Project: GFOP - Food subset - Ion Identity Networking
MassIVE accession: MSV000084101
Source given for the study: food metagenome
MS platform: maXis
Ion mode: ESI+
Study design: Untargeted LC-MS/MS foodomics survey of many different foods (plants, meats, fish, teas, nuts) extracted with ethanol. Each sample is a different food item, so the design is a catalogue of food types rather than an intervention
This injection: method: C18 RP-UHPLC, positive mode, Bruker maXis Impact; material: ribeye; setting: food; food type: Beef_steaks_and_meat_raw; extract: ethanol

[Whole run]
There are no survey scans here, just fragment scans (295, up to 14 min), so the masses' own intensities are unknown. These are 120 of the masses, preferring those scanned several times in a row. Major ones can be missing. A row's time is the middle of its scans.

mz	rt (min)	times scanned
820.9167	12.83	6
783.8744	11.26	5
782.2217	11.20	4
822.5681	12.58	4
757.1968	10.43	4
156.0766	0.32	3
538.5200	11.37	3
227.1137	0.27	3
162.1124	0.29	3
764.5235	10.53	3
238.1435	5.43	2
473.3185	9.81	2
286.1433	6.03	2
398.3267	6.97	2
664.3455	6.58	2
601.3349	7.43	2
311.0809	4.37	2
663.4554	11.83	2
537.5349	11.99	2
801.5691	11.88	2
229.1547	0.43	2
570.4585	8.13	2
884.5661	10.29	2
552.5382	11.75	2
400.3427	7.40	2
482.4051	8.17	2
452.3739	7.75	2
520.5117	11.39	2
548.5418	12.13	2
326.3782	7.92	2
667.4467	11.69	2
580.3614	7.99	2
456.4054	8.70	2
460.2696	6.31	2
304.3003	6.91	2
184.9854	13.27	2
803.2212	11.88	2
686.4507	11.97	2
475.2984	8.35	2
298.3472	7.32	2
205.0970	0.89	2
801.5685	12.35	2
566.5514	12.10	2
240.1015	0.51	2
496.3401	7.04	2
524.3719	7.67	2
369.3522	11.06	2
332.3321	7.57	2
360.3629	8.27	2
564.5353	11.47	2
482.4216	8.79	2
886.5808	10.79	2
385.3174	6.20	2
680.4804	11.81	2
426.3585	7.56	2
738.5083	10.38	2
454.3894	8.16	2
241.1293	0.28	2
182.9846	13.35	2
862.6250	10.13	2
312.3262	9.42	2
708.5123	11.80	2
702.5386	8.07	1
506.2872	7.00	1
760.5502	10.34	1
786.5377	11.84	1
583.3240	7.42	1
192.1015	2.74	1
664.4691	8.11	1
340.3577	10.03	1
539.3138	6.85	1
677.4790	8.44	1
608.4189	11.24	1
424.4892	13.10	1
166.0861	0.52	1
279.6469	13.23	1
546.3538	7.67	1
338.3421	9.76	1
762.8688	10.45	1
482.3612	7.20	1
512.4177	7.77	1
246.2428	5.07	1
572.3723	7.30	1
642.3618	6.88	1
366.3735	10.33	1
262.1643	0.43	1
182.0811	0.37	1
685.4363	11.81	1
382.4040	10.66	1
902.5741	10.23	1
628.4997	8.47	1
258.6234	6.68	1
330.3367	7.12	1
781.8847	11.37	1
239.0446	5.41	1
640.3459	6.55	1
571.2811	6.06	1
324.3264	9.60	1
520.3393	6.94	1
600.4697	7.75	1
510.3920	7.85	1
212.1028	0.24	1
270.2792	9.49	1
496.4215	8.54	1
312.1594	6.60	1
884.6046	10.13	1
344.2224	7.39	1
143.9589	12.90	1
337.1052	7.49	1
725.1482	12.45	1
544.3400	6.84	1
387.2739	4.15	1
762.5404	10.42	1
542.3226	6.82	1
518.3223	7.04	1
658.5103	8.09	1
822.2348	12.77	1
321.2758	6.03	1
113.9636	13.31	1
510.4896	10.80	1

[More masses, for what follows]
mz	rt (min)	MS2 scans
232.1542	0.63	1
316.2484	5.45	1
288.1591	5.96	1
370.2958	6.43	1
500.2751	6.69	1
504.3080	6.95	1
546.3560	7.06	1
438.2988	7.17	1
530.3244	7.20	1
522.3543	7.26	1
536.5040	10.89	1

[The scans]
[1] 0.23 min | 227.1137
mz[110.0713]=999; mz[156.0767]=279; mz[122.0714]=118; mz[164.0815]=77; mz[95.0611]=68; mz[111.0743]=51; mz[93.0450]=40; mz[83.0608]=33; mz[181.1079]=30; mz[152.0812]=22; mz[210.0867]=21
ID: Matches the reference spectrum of Carnosine. Formula C9H14N4O3, ion [M+H]+, structure NCCC(O)=NC(Cc1cnc[nH]1)C(=O)O. Class: Organic acids and derivatives / Peptidomimetics.
Peak assignments:
  m/z 83.0608 C4H7N2+ (piece *Cc1cnc[nH]1)
  m/z 93.0450 C5H5N2+
  m/z 95.0611 C5H7N2+
  m/z 110.0713 C5H8N3+ histidine immonium
  m/z 122.0714 C6H8N3+
  m/z 152.0812 C7H10N3O+ (C2H5NO2 lost)
  m/z 156.0767 C6H10N3O2+ (C3H5NO lost)
  m/z 164.0815 C8H10N3O+ (CH5NO2 lost)
  m/z 181.1079 C8H13N4O+ (CH2O2 lost)
  m/z 210.0867 C9H12N3O3+ (NH3 lost)

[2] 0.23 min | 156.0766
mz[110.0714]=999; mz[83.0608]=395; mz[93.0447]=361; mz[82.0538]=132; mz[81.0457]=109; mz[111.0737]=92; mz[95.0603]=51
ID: [M+H]+, C6H9N3O2, NC(Cc1cnc[nH]1)C(=O)O, histidine [level 2] No standard was run, so an isomer is possible. (Organic acids and derivatives / Carboxylic acids and derivatives).
Peak assignments:
  m/z 81.0457 C4H5N2+ (piece *Cc1cnc[nH]1)
  m/z 83.0608 C4H7N2+ (piece *Cc1cnc[nH]1)
  m/z 93.0447 C5H5N2+ (CH5NO2 lost)
  m/z 95.0603 C5H7N2+ (CH3NO2 lost)
  m/z 110.0714 C5H8N3+ histidine immonium

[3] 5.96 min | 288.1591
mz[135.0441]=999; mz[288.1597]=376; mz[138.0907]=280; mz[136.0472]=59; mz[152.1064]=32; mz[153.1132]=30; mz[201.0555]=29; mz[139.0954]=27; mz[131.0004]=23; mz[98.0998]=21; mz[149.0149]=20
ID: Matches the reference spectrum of Piperanine. Formula C17H21NO3, ion [M+H]+, structure O=C(C=CCCc1ccc2c(c1)OCO2)N1CCCCC1. Compound class: Organoheterocyclic compounds > Benzodioxoles.
Peak assignments:
  m/z 135.0441 C8H7O2+ methylenedioxybenzyl or methoxybenzoyl
  m/z 138.0907 C8H12NO+ (piece *C=CC(=O)N1CCCCC1)
  m/z 152.1064 C9H14NO+ (piece *CC=CC(=O)N1CCCCC1)
  m/z 288.1597 C17H22NO3+ precursor

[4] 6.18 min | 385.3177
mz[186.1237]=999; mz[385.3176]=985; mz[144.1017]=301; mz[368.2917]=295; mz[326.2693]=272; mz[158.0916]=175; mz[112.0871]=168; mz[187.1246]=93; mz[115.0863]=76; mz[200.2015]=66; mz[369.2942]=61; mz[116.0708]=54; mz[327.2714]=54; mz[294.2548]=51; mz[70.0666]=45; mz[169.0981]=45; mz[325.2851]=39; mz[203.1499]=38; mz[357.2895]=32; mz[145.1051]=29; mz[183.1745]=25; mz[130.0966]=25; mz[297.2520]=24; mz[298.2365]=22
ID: [M+H]+ of C20H40N4O3; probably Ethyl lauroyl arginate, CCCCCCCCCCCC(=O)NC(CCCN=C(N)N)C(=O)OCC or a near isomer. Estimated probability 0.79. Likely class: Carboxylic acids and derivatives.
Peak assignments:
  m/z 112.0871 C5H10N3+
  m/z 115.0863 C5H11N2O+
  m/z 116.0708 C5H10NO2+
  m/z 144.1017 C7H14NO2+
  m/z 158.0916 C6H12N3O2+
  m/z 169.0981 C8H13N2O2+
  m/z 186.1237 C8H16N3O2+
  m/z 200.2015 C12H26NO+
  m/z 294.2548 C17H32N3O+ (C3H9NO2 lost)
  m/z 326.2693 C19H36NO3+ (CH5N3 lost)
  m/z 368.2917 C20H38N3O3+ (NH3 lost)
  m/z 385.3176 C20H41N4O3+ precursor

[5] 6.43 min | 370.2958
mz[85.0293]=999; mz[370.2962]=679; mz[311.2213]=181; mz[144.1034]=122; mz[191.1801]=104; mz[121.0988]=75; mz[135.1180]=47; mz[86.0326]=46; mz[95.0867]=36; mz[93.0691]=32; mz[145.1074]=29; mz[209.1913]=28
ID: Tentatively the lipid CAR 14:1 (C21H40NO4, [M]+). Estimated probability 0.58.
Peak assignments:
  m/z 85.0293 C4H5O2+
  m/z 191.1801 C14H23+
  m/z 311.2213 C18H31O4+ (C3H9N lost)
  m/z 370.2962 C21H40NO4+ precursor

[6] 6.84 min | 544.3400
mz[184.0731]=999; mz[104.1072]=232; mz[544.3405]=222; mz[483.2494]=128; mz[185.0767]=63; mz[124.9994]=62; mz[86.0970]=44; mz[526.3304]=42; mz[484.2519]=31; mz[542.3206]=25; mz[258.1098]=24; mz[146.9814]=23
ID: Probably LPC 20:4, C28H50NO7P, as [M+H]+. Estimated probability 0.88.
Peak assignments:
  m/z 86.0970 C5H12N+
  m/z 104.1072 C5H14NO+
  m/z 124.9994 C2H6O4P+
  m/z 184.0731 C5H15NO4P+
  m/z 526.3304 C28H49NO6P+ (H2O lost)
  m/z 544.3405 C28H51NO7P+ precursor

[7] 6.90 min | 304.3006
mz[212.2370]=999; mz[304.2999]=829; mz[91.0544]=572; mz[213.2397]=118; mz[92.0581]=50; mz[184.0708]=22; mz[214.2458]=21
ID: [M]+ of C21H38N: Benzododecinium, CCCCCCCCCCCC[N+](C)(C)Cc1ccccc1, or an isomer much like it. Estimated probability 0.97. Likely class: Benzene and substituted derivatives.
Peak assignments:
  m/z 91.0544 C7H7+
  m/z 212.2370 C14H30N+ (C7H8 lost)
  m/z 304.2999 C21H38N+ precursor

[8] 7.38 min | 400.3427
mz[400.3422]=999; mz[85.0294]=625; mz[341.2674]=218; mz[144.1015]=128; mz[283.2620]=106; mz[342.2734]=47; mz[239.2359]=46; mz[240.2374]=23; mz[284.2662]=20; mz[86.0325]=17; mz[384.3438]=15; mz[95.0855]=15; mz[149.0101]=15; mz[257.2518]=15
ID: CAR 16:0, C23H45NO4, [M+H]+; acylcarnitine by its class-specific fragments.
Peak assignments:
  m/z 85.0294 C4H5O2+
  m/z 144.1015 C7H14NO2+
  m/z 239.2359 C16H31O+
  m/z 283.2620 C18H35O2+
  m/z 341.2674 C20H37O4+ (C3H9N lost)
  m/z 400.3422 C23H46NO4+ precursor

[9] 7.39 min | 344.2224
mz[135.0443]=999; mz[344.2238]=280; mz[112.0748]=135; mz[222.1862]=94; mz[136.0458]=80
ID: [M+H]+ of C21H29NO3, probably Piperolein B, O=C(CCCCCCC=Cc1ccc2c(c1)OCO2)N1CCCCC1. Estimated probability 0.82. Likely class: Benzodioxoles.
Peak assignments:
  m/z 112.0748 C6H10NO+ (piece *C(=O)N1CCCCC1)
  m/z 135.0443 C8H7O2+
  m/z 222.1862 C14H24NO+ (piece *C=CCCCCCCC(=O)N1CCCCC1)
  m/z 344.2238 C21H30NO3+ precursor
Candidates for C21H29NO3 [M+H]+, with the chance of each:
  Piperolein B, O=C(CCCCCCC=Cc1ccc2c(c1)OCO2)N1CCCCC1 0.82
  something else 0.18

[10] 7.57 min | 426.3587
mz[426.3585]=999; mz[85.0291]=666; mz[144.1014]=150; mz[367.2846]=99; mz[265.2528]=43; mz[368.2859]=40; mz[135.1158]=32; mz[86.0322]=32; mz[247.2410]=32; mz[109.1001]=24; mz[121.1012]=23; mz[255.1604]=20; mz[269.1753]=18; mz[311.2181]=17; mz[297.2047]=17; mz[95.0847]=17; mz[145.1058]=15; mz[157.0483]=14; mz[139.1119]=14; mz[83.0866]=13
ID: Fragments are those of a acylcarnitine. Mass fits CAR 18:1, C25H47NO4, as [M+H]+. Double-bond position and branching are not determined.
Peak assignments:
  m/z 85.0291 C4H5O2+
  m/z 135.1158 C10H15+
  m/z 144.1014 C7H14NO2+
  m/z 247.2410 C18H31+
  m/z 265.2528 C18H33O+
  m/z 367.2846 C22H39O4+ (C3H9N lost)
  m/z 426.3585 C25H48NO4+ precursor

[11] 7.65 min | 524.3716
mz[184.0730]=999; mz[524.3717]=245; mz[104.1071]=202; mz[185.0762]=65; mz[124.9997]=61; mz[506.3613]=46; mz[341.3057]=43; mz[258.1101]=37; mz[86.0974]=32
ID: [M+H]+ of LPC 18:0, C26H54NO7P (rule-based lipid annotation).
Peak assignments:
  m/z 104.1071 C5H14NO+
  m/z 124.9997 C2H6O4P+
  m/z 184.0730 C5H15NO4P+
  m/z 341.3057 C21H41O3+
  m/z 506.3613 C26H53NO6P+ (H2O lost)
  m/z 524.3717 C26H55NO7P+ precursor

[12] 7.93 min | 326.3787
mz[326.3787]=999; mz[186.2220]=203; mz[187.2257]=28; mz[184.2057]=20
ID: [M]+ of C22H48N: Didecyl-dimethylammonium, CCCCCCCCCC[N+](C)(C)CCCCCCCCCC, or an isomer much like it. Estimated probability 0.96. Likely class: Organonitrogen compounds.
Peak assignments:
  m/z 184.2057 C12H26N+
  m/z 186.2220 C12H28N+
  m/z 326.3787 C22H48N+ precursor

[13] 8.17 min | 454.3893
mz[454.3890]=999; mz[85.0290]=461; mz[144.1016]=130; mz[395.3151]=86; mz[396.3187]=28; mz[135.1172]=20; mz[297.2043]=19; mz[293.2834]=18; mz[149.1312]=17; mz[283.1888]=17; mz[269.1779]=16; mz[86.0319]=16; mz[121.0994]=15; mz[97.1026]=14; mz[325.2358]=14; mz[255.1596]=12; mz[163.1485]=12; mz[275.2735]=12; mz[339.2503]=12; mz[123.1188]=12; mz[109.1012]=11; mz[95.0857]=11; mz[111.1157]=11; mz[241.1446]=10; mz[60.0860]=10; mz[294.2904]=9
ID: [M+H]+ of CAR 20:1, C27H51NO4 (rule-based lipid annotation).
Peak assignments:
  m/z 85.0290 C4H5O2+
  m/z 135.1172 C10H15+
  m/z 144.1016 C7H14NO2+
  m/z 297.2043 C17H29O4+
  m/z 395.3151 C24H43O4+ (C3H9N lost)
  m/z 454.3890 C27H52NO4+ precursor

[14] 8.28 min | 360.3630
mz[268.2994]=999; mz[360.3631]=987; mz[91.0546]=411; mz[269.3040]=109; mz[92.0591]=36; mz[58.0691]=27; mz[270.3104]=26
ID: [M]+ of C25H46N: Cetalkonium, CCCCCCCCCCCCCCCC[N+](C)(C)Cc1ccccc1, or an isomer much like it. Estimated probability 0.97. Likely class: Benzene and substituted derivatives.
Peak assignments:
  m/z 91.0546 C7H7+
  m/z 268.2994 C18H38N+ (C7H8 lost)
  m/z 360.3631 C25H46N+ precursor

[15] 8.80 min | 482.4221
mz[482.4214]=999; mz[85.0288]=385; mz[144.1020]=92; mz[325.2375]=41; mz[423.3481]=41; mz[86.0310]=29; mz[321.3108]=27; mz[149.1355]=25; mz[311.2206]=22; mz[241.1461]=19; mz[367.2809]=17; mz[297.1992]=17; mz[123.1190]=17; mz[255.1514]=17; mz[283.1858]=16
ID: Fragments are those of a acylcarnitine. Mass fits CAR 22:1, C29H55NO4, as [M+H]+. Double-bond position and branching are not determined.
Peak assignments:
  m/z 85.0288 C4H5O2+
  m/z 144.1020 C7H14NO2+
  m/z 311.2206 C18H31O4+
  m/z 325.2375 C19H33O4+
  m/z 423.3481 C26H47O4+ (C3H9N lost)
  m/z 482.4214 C29H56NO4+ precursor

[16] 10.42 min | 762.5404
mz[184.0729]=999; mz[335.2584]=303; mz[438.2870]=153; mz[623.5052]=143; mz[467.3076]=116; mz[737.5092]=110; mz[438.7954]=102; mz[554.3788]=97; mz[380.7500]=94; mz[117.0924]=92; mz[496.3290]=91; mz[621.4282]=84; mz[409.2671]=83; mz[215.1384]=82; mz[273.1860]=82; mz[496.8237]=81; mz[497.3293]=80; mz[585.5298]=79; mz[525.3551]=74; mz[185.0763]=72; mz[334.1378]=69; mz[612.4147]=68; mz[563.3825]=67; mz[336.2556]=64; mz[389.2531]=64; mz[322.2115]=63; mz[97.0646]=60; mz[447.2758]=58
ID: ether phosphatidylcholine; PC O-36:7; C44H76NO7P; [M+H]+. Sum composition; the individual chains are not resolved.
Peak assignments:
  m/z 97.0646 C6H9O+
  m/z 184.0729 C5H15NO4P+
  m/z 273.1860 C18H25O2+
  m/z 335.2584 C21H35O3+
  m/z 621.4282 C36H62O6P+
  m/z 623.5052 C41H67O4+

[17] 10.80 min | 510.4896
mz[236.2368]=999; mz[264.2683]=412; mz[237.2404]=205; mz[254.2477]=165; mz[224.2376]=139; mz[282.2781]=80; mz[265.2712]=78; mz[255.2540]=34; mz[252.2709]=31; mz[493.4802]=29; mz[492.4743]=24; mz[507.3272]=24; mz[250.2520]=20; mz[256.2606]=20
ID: Level 3: Cer 32:1;O2 | C32H63NO3 | [M+H]+. Only the total of carbons and double bonds is known.
Peak assignments:
  m/z 224.2376 C15H30N+
  m/z 236.2368 C16H30N+
  m/z 254.2477 C16H32NO+
  m/z 264.2683 C18H34N+
  m/z 282.2781 C18H36NO+

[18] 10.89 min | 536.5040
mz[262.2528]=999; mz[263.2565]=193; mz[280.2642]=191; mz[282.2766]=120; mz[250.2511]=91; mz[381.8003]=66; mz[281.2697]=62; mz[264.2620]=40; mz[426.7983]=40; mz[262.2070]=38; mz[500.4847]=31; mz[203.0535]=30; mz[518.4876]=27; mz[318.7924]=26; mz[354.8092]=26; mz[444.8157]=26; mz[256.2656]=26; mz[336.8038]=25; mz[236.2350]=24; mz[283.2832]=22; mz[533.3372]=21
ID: Tentatively the lipid Cer 34:2;O2 (C34H65NO3, [M+H]+). Another ion of the same compound would help confirm this. Estimated probability 0.57.
Peak assignments:
  m/z 262.2528 C18H32N+
  m/z 280.2642 C18H34NO+

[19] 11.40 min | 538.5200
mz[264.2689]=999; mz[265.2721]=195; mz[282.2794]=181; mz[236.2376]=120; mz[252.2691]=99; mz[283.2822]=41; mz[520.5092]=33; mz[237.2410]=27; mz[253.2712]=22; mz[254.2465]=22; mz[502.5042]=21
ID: Cer 18:1;O2/16:0, C34H67NO3, [M+H]+; ceramide by its class-specific fragments. Double-bond positions are not determined.
Peak assignments:
  m/z 236.2376 C16H30N+
  m/z 252.2691 C17H34N+
  m/z 264.2689 C18H34N+
  m/z 282.2794 C18H36NO+

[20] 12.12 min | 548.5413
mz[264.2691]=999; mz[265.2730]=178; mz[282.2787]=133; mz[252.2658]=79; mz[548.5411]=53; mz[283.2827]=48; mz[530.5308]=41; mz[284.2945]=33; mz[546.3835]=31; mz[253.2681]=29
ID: ceramide; Cer 18:1;O2/18:0; C36H71NO3; [M+H-H2O]+.
Peak assignments:
  m/z 264.2691 C18H34N+
  m/z 282.2787 C18H36NO+
  m/z 530.5308 C36H68NO+ (H2O lost)
  m/z 548.5411 C36H70NO2+ precursor

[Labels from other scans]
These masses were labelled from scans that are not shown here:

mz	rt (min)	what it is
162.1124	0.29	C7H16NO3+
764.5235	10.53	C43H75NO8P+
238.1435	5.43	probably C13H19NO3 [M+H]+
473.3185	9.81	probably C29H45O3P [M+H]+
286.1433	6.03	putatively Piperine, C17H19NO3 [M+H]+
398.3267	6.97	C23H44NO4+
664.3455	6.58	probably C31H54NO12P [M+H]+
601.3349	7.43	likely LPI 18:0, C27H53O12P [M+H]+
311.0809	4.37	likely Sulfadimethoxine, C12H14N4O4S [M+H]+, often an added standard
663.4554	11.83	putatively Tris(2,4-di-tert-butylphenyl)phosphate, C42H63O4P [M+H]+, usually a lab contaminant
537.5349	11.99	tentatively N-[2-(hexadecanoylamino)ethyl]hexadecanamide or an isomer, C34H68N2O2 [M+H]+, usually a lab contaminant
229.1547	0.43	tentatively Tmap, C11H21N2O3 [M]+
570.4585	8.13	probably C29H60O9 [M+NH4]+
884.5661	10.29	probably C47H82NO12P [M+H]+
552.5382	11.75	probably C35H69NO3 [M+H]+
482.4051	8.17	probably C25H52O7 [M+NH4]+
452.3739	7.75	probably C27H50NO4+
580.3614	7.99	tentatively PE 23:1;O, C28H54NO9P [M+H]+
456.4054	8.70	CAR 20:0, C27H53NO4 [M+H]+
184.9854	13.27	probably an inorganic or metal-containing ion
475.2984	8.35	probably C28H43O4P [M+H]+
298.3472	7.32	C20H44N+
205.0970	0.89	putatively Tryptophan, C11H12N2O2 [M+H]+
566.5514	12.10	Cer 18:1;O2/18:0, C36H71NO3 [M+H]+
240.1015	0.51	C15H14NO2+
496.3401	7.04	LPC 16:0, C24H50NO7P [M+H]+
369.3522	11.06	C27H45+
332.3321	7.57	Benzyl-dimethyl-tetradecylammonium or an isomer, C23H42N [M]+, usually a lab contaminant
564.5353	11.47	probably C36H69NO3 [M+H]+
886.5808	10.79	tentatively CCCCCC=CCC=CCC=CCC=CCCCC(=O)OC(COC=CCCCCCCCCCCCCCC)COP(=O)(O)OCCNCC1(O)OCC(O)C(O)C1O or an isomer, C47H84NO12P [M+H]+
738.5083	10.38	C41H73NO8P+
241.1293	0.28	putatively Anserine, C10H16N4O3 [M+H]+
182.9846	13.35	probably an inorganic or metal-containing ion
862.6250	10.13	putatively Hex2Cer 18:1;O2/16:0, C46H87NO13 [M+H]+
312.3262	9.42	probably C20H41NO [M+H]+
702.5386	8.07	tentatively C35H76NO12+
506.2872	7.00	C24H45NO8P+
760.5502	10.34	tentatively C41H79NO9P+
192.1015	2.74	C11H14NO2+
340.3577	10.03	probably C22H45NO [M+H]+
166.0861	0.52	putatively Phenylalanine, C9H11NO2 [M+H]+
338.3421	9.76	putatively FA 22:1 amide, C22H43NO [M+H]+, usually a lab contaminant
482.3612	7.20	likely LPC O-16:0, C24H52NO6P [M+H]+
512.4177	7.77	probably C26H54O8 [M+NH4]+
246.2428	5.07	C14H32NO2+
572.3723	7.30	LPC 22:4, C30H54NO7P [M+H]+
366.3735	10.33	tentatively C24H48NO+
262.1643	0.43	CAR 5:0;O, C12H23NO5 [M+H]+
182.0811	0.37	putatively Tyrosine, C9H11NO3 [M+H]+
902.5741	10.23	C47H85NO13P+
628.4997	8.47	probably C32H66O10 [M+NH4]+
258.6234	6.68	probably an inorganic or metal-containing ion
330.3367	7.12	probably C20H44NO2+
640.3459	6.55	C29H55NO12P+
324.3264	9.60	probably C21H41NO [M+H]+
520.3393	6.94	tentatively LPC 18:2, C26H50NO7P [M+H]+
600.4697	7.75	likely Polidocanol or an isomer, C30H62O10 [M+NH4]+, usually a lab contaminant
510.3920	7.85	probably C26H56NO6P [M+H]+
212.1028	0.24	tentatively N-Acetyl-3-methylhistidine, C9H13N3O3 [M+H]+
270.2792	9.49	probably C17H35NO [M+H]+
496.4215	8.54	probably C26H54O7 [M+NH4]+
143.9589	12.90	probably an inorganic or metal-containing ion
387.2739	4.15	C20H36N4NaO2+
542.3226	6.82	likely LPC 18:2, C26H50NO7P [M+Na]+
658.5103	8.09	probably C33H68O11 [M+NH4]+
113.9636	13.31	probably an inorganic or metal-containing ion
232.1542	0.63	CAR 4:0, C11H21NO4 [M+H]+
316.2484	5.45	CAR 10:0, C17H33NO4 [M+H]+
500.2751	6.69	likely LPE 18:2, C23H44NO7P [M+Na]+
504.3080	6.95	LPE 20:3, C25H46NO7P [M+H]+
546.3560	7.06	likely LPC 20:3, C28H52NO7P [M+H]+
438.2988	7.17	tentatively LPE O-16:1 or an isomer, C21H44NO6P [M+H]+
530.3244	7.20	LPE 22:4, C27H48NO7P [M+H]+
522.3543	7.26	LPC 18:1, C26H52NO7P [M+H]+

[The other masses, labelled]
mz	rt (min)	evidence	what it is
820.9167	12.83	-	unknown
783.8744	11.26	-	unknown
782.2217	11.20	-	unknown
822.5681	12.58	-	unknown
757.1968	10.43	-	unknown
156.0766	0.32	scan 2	putatively histidine, C6H9N3O2 [M+H]+
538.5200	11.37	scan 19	Cer 18:1;O2/16:0, C34H67NO3 [M+H]+
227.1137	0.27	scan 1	putatively Carnosine, C9H14N4O3 [M+H]+
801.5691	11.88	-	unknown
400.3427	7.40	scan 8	CAR 16:0, C23H45NO4 [M+H]+
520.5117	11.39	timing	probably [M+H-H2O]+ of the molecule that gives 538.5200 (Cer 18:1;O2/16:0)
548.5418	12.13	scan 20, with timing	probably [M+H-H2O]+ of the molecule that gives 566.5514 (Cer 18:1;O2/18:0)
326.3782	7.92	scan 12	Didecyl-dimethylammonium or an isomer, C22H48N [M]+, usually a lab contaminant
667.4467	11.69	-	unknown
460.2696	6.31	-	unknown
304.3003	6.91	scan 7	Benzododecinium or an isomer, C21H38N [M]+, usually a lab contaminant
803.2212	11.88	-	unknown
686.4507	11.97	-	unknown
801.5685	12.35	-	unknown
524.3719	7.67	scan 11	LPC 18:0, C26H54NO7P [M+H]+
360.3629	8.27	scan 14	Cetalkonium or an isomer, C25H46N [M]+, usually a lab contaminant
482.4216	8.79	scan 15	CAR 22:1, C29H55NO4 [M+H]+
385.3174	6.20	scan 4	likely Ethyl lauroyl arginate or an isomer, C20H40N4O3 [M+H]+
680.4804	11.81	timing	probably [M+NH4]+ of the molecule that gives 663.4554 (putatively Tris(2,4-di-tert-butylphenyl)phosphate), usually a lab contaminant
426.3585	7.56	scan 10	CAR 18:1, C25H47NO4 [M+H]+
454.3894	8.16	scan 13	CAR 20:1, C27H51NO4 [M+H]+
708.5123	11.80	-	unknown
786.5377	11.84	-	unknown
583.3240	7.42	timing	probably [M+H-H2O]+ of the molecule that gives 601.3349 (likely LPI 18:0)
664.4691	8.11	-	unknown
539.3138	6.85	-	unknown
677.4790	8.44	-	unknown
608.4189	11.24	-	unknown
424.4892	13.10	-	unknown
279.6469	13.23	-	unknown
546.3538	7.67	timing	probably [M+Na]+ of the molecule that gives 524.3719 (LPC 18:0)
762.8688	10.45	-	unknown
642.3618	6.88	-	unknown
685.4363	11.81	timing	probably [M+Na]+ of the molecule that gives 663.4554 (putatively Tris(2,4-di-tert-butylphenyl)phosphate), usually a lab contaminant
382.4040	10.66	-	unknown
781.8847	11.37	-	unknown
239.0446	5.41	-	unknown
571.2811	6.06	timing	probably [2M+H]+ of the molecule that gives 286.1433 (putatively Piperine)
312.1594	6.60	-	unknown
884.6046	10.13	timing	probably [M+Na]+ of the molecule that gives 862.6250 (putatively Hex2Cer 18:1;O2/16:0)
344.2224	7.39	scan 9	likely Piperolein B, C21H29NO3 [M+H]+
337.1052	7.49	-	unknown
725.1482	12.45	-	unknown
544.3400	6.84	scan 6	likely LPC 20:4, C28H50NO7P [M+H]+
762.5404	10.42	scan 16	PC O-36:7, C44H76NO7P [M+H]+
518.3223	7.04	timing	probably [M+Na]+ of the molecule that gives 496.3401 (LPC 16:0)
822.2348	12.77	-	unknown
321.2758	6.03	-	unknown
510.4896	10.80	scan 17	Cer 32:1;O2, C32H63NO3 [M+H]+
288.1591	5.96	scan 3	putatively Piperanine, C17H21NO3 [M+H]+
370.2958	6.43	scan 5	tentatively CAR 14:1, C21H40NO4 [M]+
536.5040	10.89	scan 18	tentatively Cer 34:2;O2, C34H65NO3 [M+H]+

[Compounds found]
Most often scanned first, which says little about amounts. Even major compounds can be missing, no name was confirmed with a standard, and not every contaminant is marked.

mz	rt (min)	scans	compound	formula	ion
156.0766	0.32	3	putatively histidine	C6H9N3O2	[M+H]+
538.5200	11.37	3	Cer 18:1;O2/16:0	C34H67NO3	[M+H]+
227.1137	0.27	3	putatively Carnosine	C9H14N4O3	[M+H]+
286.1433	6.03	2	putatively Piperine	C17H19NO3	[M+H]+
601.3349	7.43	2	likely LPI 18:0	C27H53O12P	[M+H]+
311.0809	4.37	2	likely Sulfadimethoxine, often an added standard	C12H14N4O4S	[M+H]+
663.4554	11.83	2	putatively Tris(2,4-di-tert-butylphenyl)phosphate, usually a lab contaminant	C42H63O4P	[M+H]+
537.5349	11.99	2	tentatively N-[2-(hexadecanoylamino)ethyl]hexadecanamide or an isomer, usually a lab contaminant	C34H68N2O2	[M+H]+
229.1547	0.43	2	tentatively Tmap	C11H21N2O3	[M]+
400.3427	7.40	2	CAR 16:0	C23H45NO4	[M+H]+
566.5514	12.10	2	Cer 18:1;O2/18:0	C36H71NO3	[M+H]+
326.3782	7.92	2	Didecyl-dimethylammonium or an isomer, usually a lab contaminant	C22H48N	[M]+
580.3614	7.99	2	tentatively PE 23:1;O	C28H54NO9P	[M+H]+
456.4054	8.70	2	CAR 20:0	C27H53NO4	[M+H]+
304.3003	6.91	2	Benzododecinium or an isomer, usually a lab contaminant	C21H38N	[M]+
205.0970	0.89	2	putatively Tryptophan	C11H12N2O2	[M+H]+
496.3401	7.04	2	LPC 16:0	C24H50NO7P	[M+H]+
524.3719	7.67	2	LPC 18:0	C26H54NO7P	[M+H]+
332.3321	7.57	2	Benzyl-dimethyl-tetradecylammonium or an isomer, usually a lab contaminant	C23H42N	[M]+
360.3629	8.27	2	Cetalkonium or an isomer, usually a lab contaminant	C25H46N	[M]+
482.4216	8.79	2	CAR 22:1	C29H55NO4	[M+H]+
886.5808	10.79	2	tentatively CCCCCC=CCC=CCC=CCC=CCCCC(=O)OC(COC=CCCCCCCCCCCCCCC)COP(=O)(O)OCCNCC1(O)OCC(O)C(O)C1O or an isomer	C47H84NO12P	[M+H]+
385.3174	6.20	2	likely Ethyl lauroyl arginate or an isomer	C20H40N4O3	[M+H]+
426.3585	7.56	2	CAR 18:1	C25H47NO4	[M+H]+
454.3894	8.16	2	CAR 20:1	C27H51NO4	[M+H]+
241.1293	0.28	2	putatively Anserine	C10H16N4O3	[M+H]+
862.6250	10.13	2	putatively Hex2Cer 18:1;O2/16:0	C46H87NO13	[M+H]+
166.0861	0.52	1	putatively Phenylalanine	C9H11NO2	[M+H]+
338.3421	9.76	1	putatively FA 22:1 amide, usually a lab contaminant	C22H43NO	[M+H]+
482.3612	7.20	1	likely LPC O-16:0	C24H52NO6P	[M+H]+
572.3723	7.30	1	LPC 22:4	C30H54NO7P	[M+H]+
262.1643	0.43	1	CAR 5:0;O	C12H23NO5	[M+H]+
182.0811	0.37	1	putatively Tyrosine	C9H11NO3	[M+H]+
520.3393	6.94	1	tentatively LPC 18:2	C26H50NO7P	[M+H]+
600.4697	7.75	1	likely Polidocanol or an isomer, usually a lab contaminant	C30H62O10	[M+NH4]+
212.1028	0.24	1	tentatively N-Acetyl-3-methylhistidine	C9H13N3O3	[M+H]+
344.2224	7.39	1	likely Piperolein B	C21H29NO3	[M+H]+
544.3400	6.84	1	likely LPC 20:4	C28H50NO7P	[M+H]+
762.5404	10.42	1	PC O-36:7	C44H76NO7P	[M+H]+
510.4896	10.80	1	Cer 32:1;O2	C32H63NO3	[M+H]+
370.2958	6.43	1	tentatively CAR 14:1	C21H40NO4	[M]+
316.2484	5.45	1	CAR 10:0	C17H33NO4	[M+H]+
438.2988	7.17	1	tentatively LPE O-16:1 or an isomer	C21H44NO6P	[M+H]+
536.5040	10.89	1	tentatively Cer 34:2;O2	C34H65NO3	[M+H]+
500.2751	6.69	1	likely LPE 18:2	C23H44NO7P	[M+Na]+
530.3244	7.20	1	LPE 22:4	C27H48NO7P	[M+H]+
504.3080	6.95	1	LPE 20:3	C25H46NO7P	[M+H]+
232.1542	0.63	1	CAR 4:0	C11H21NO4	[M+H]+
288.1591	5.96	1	putatively Piperanine	C17H21NO3	[M+H]+
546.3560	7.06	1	likely LPC 20:3	C28H52NO7P	[M+H]+
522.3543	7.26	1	LPC 18:1	C26H52NO7P	[M+H]+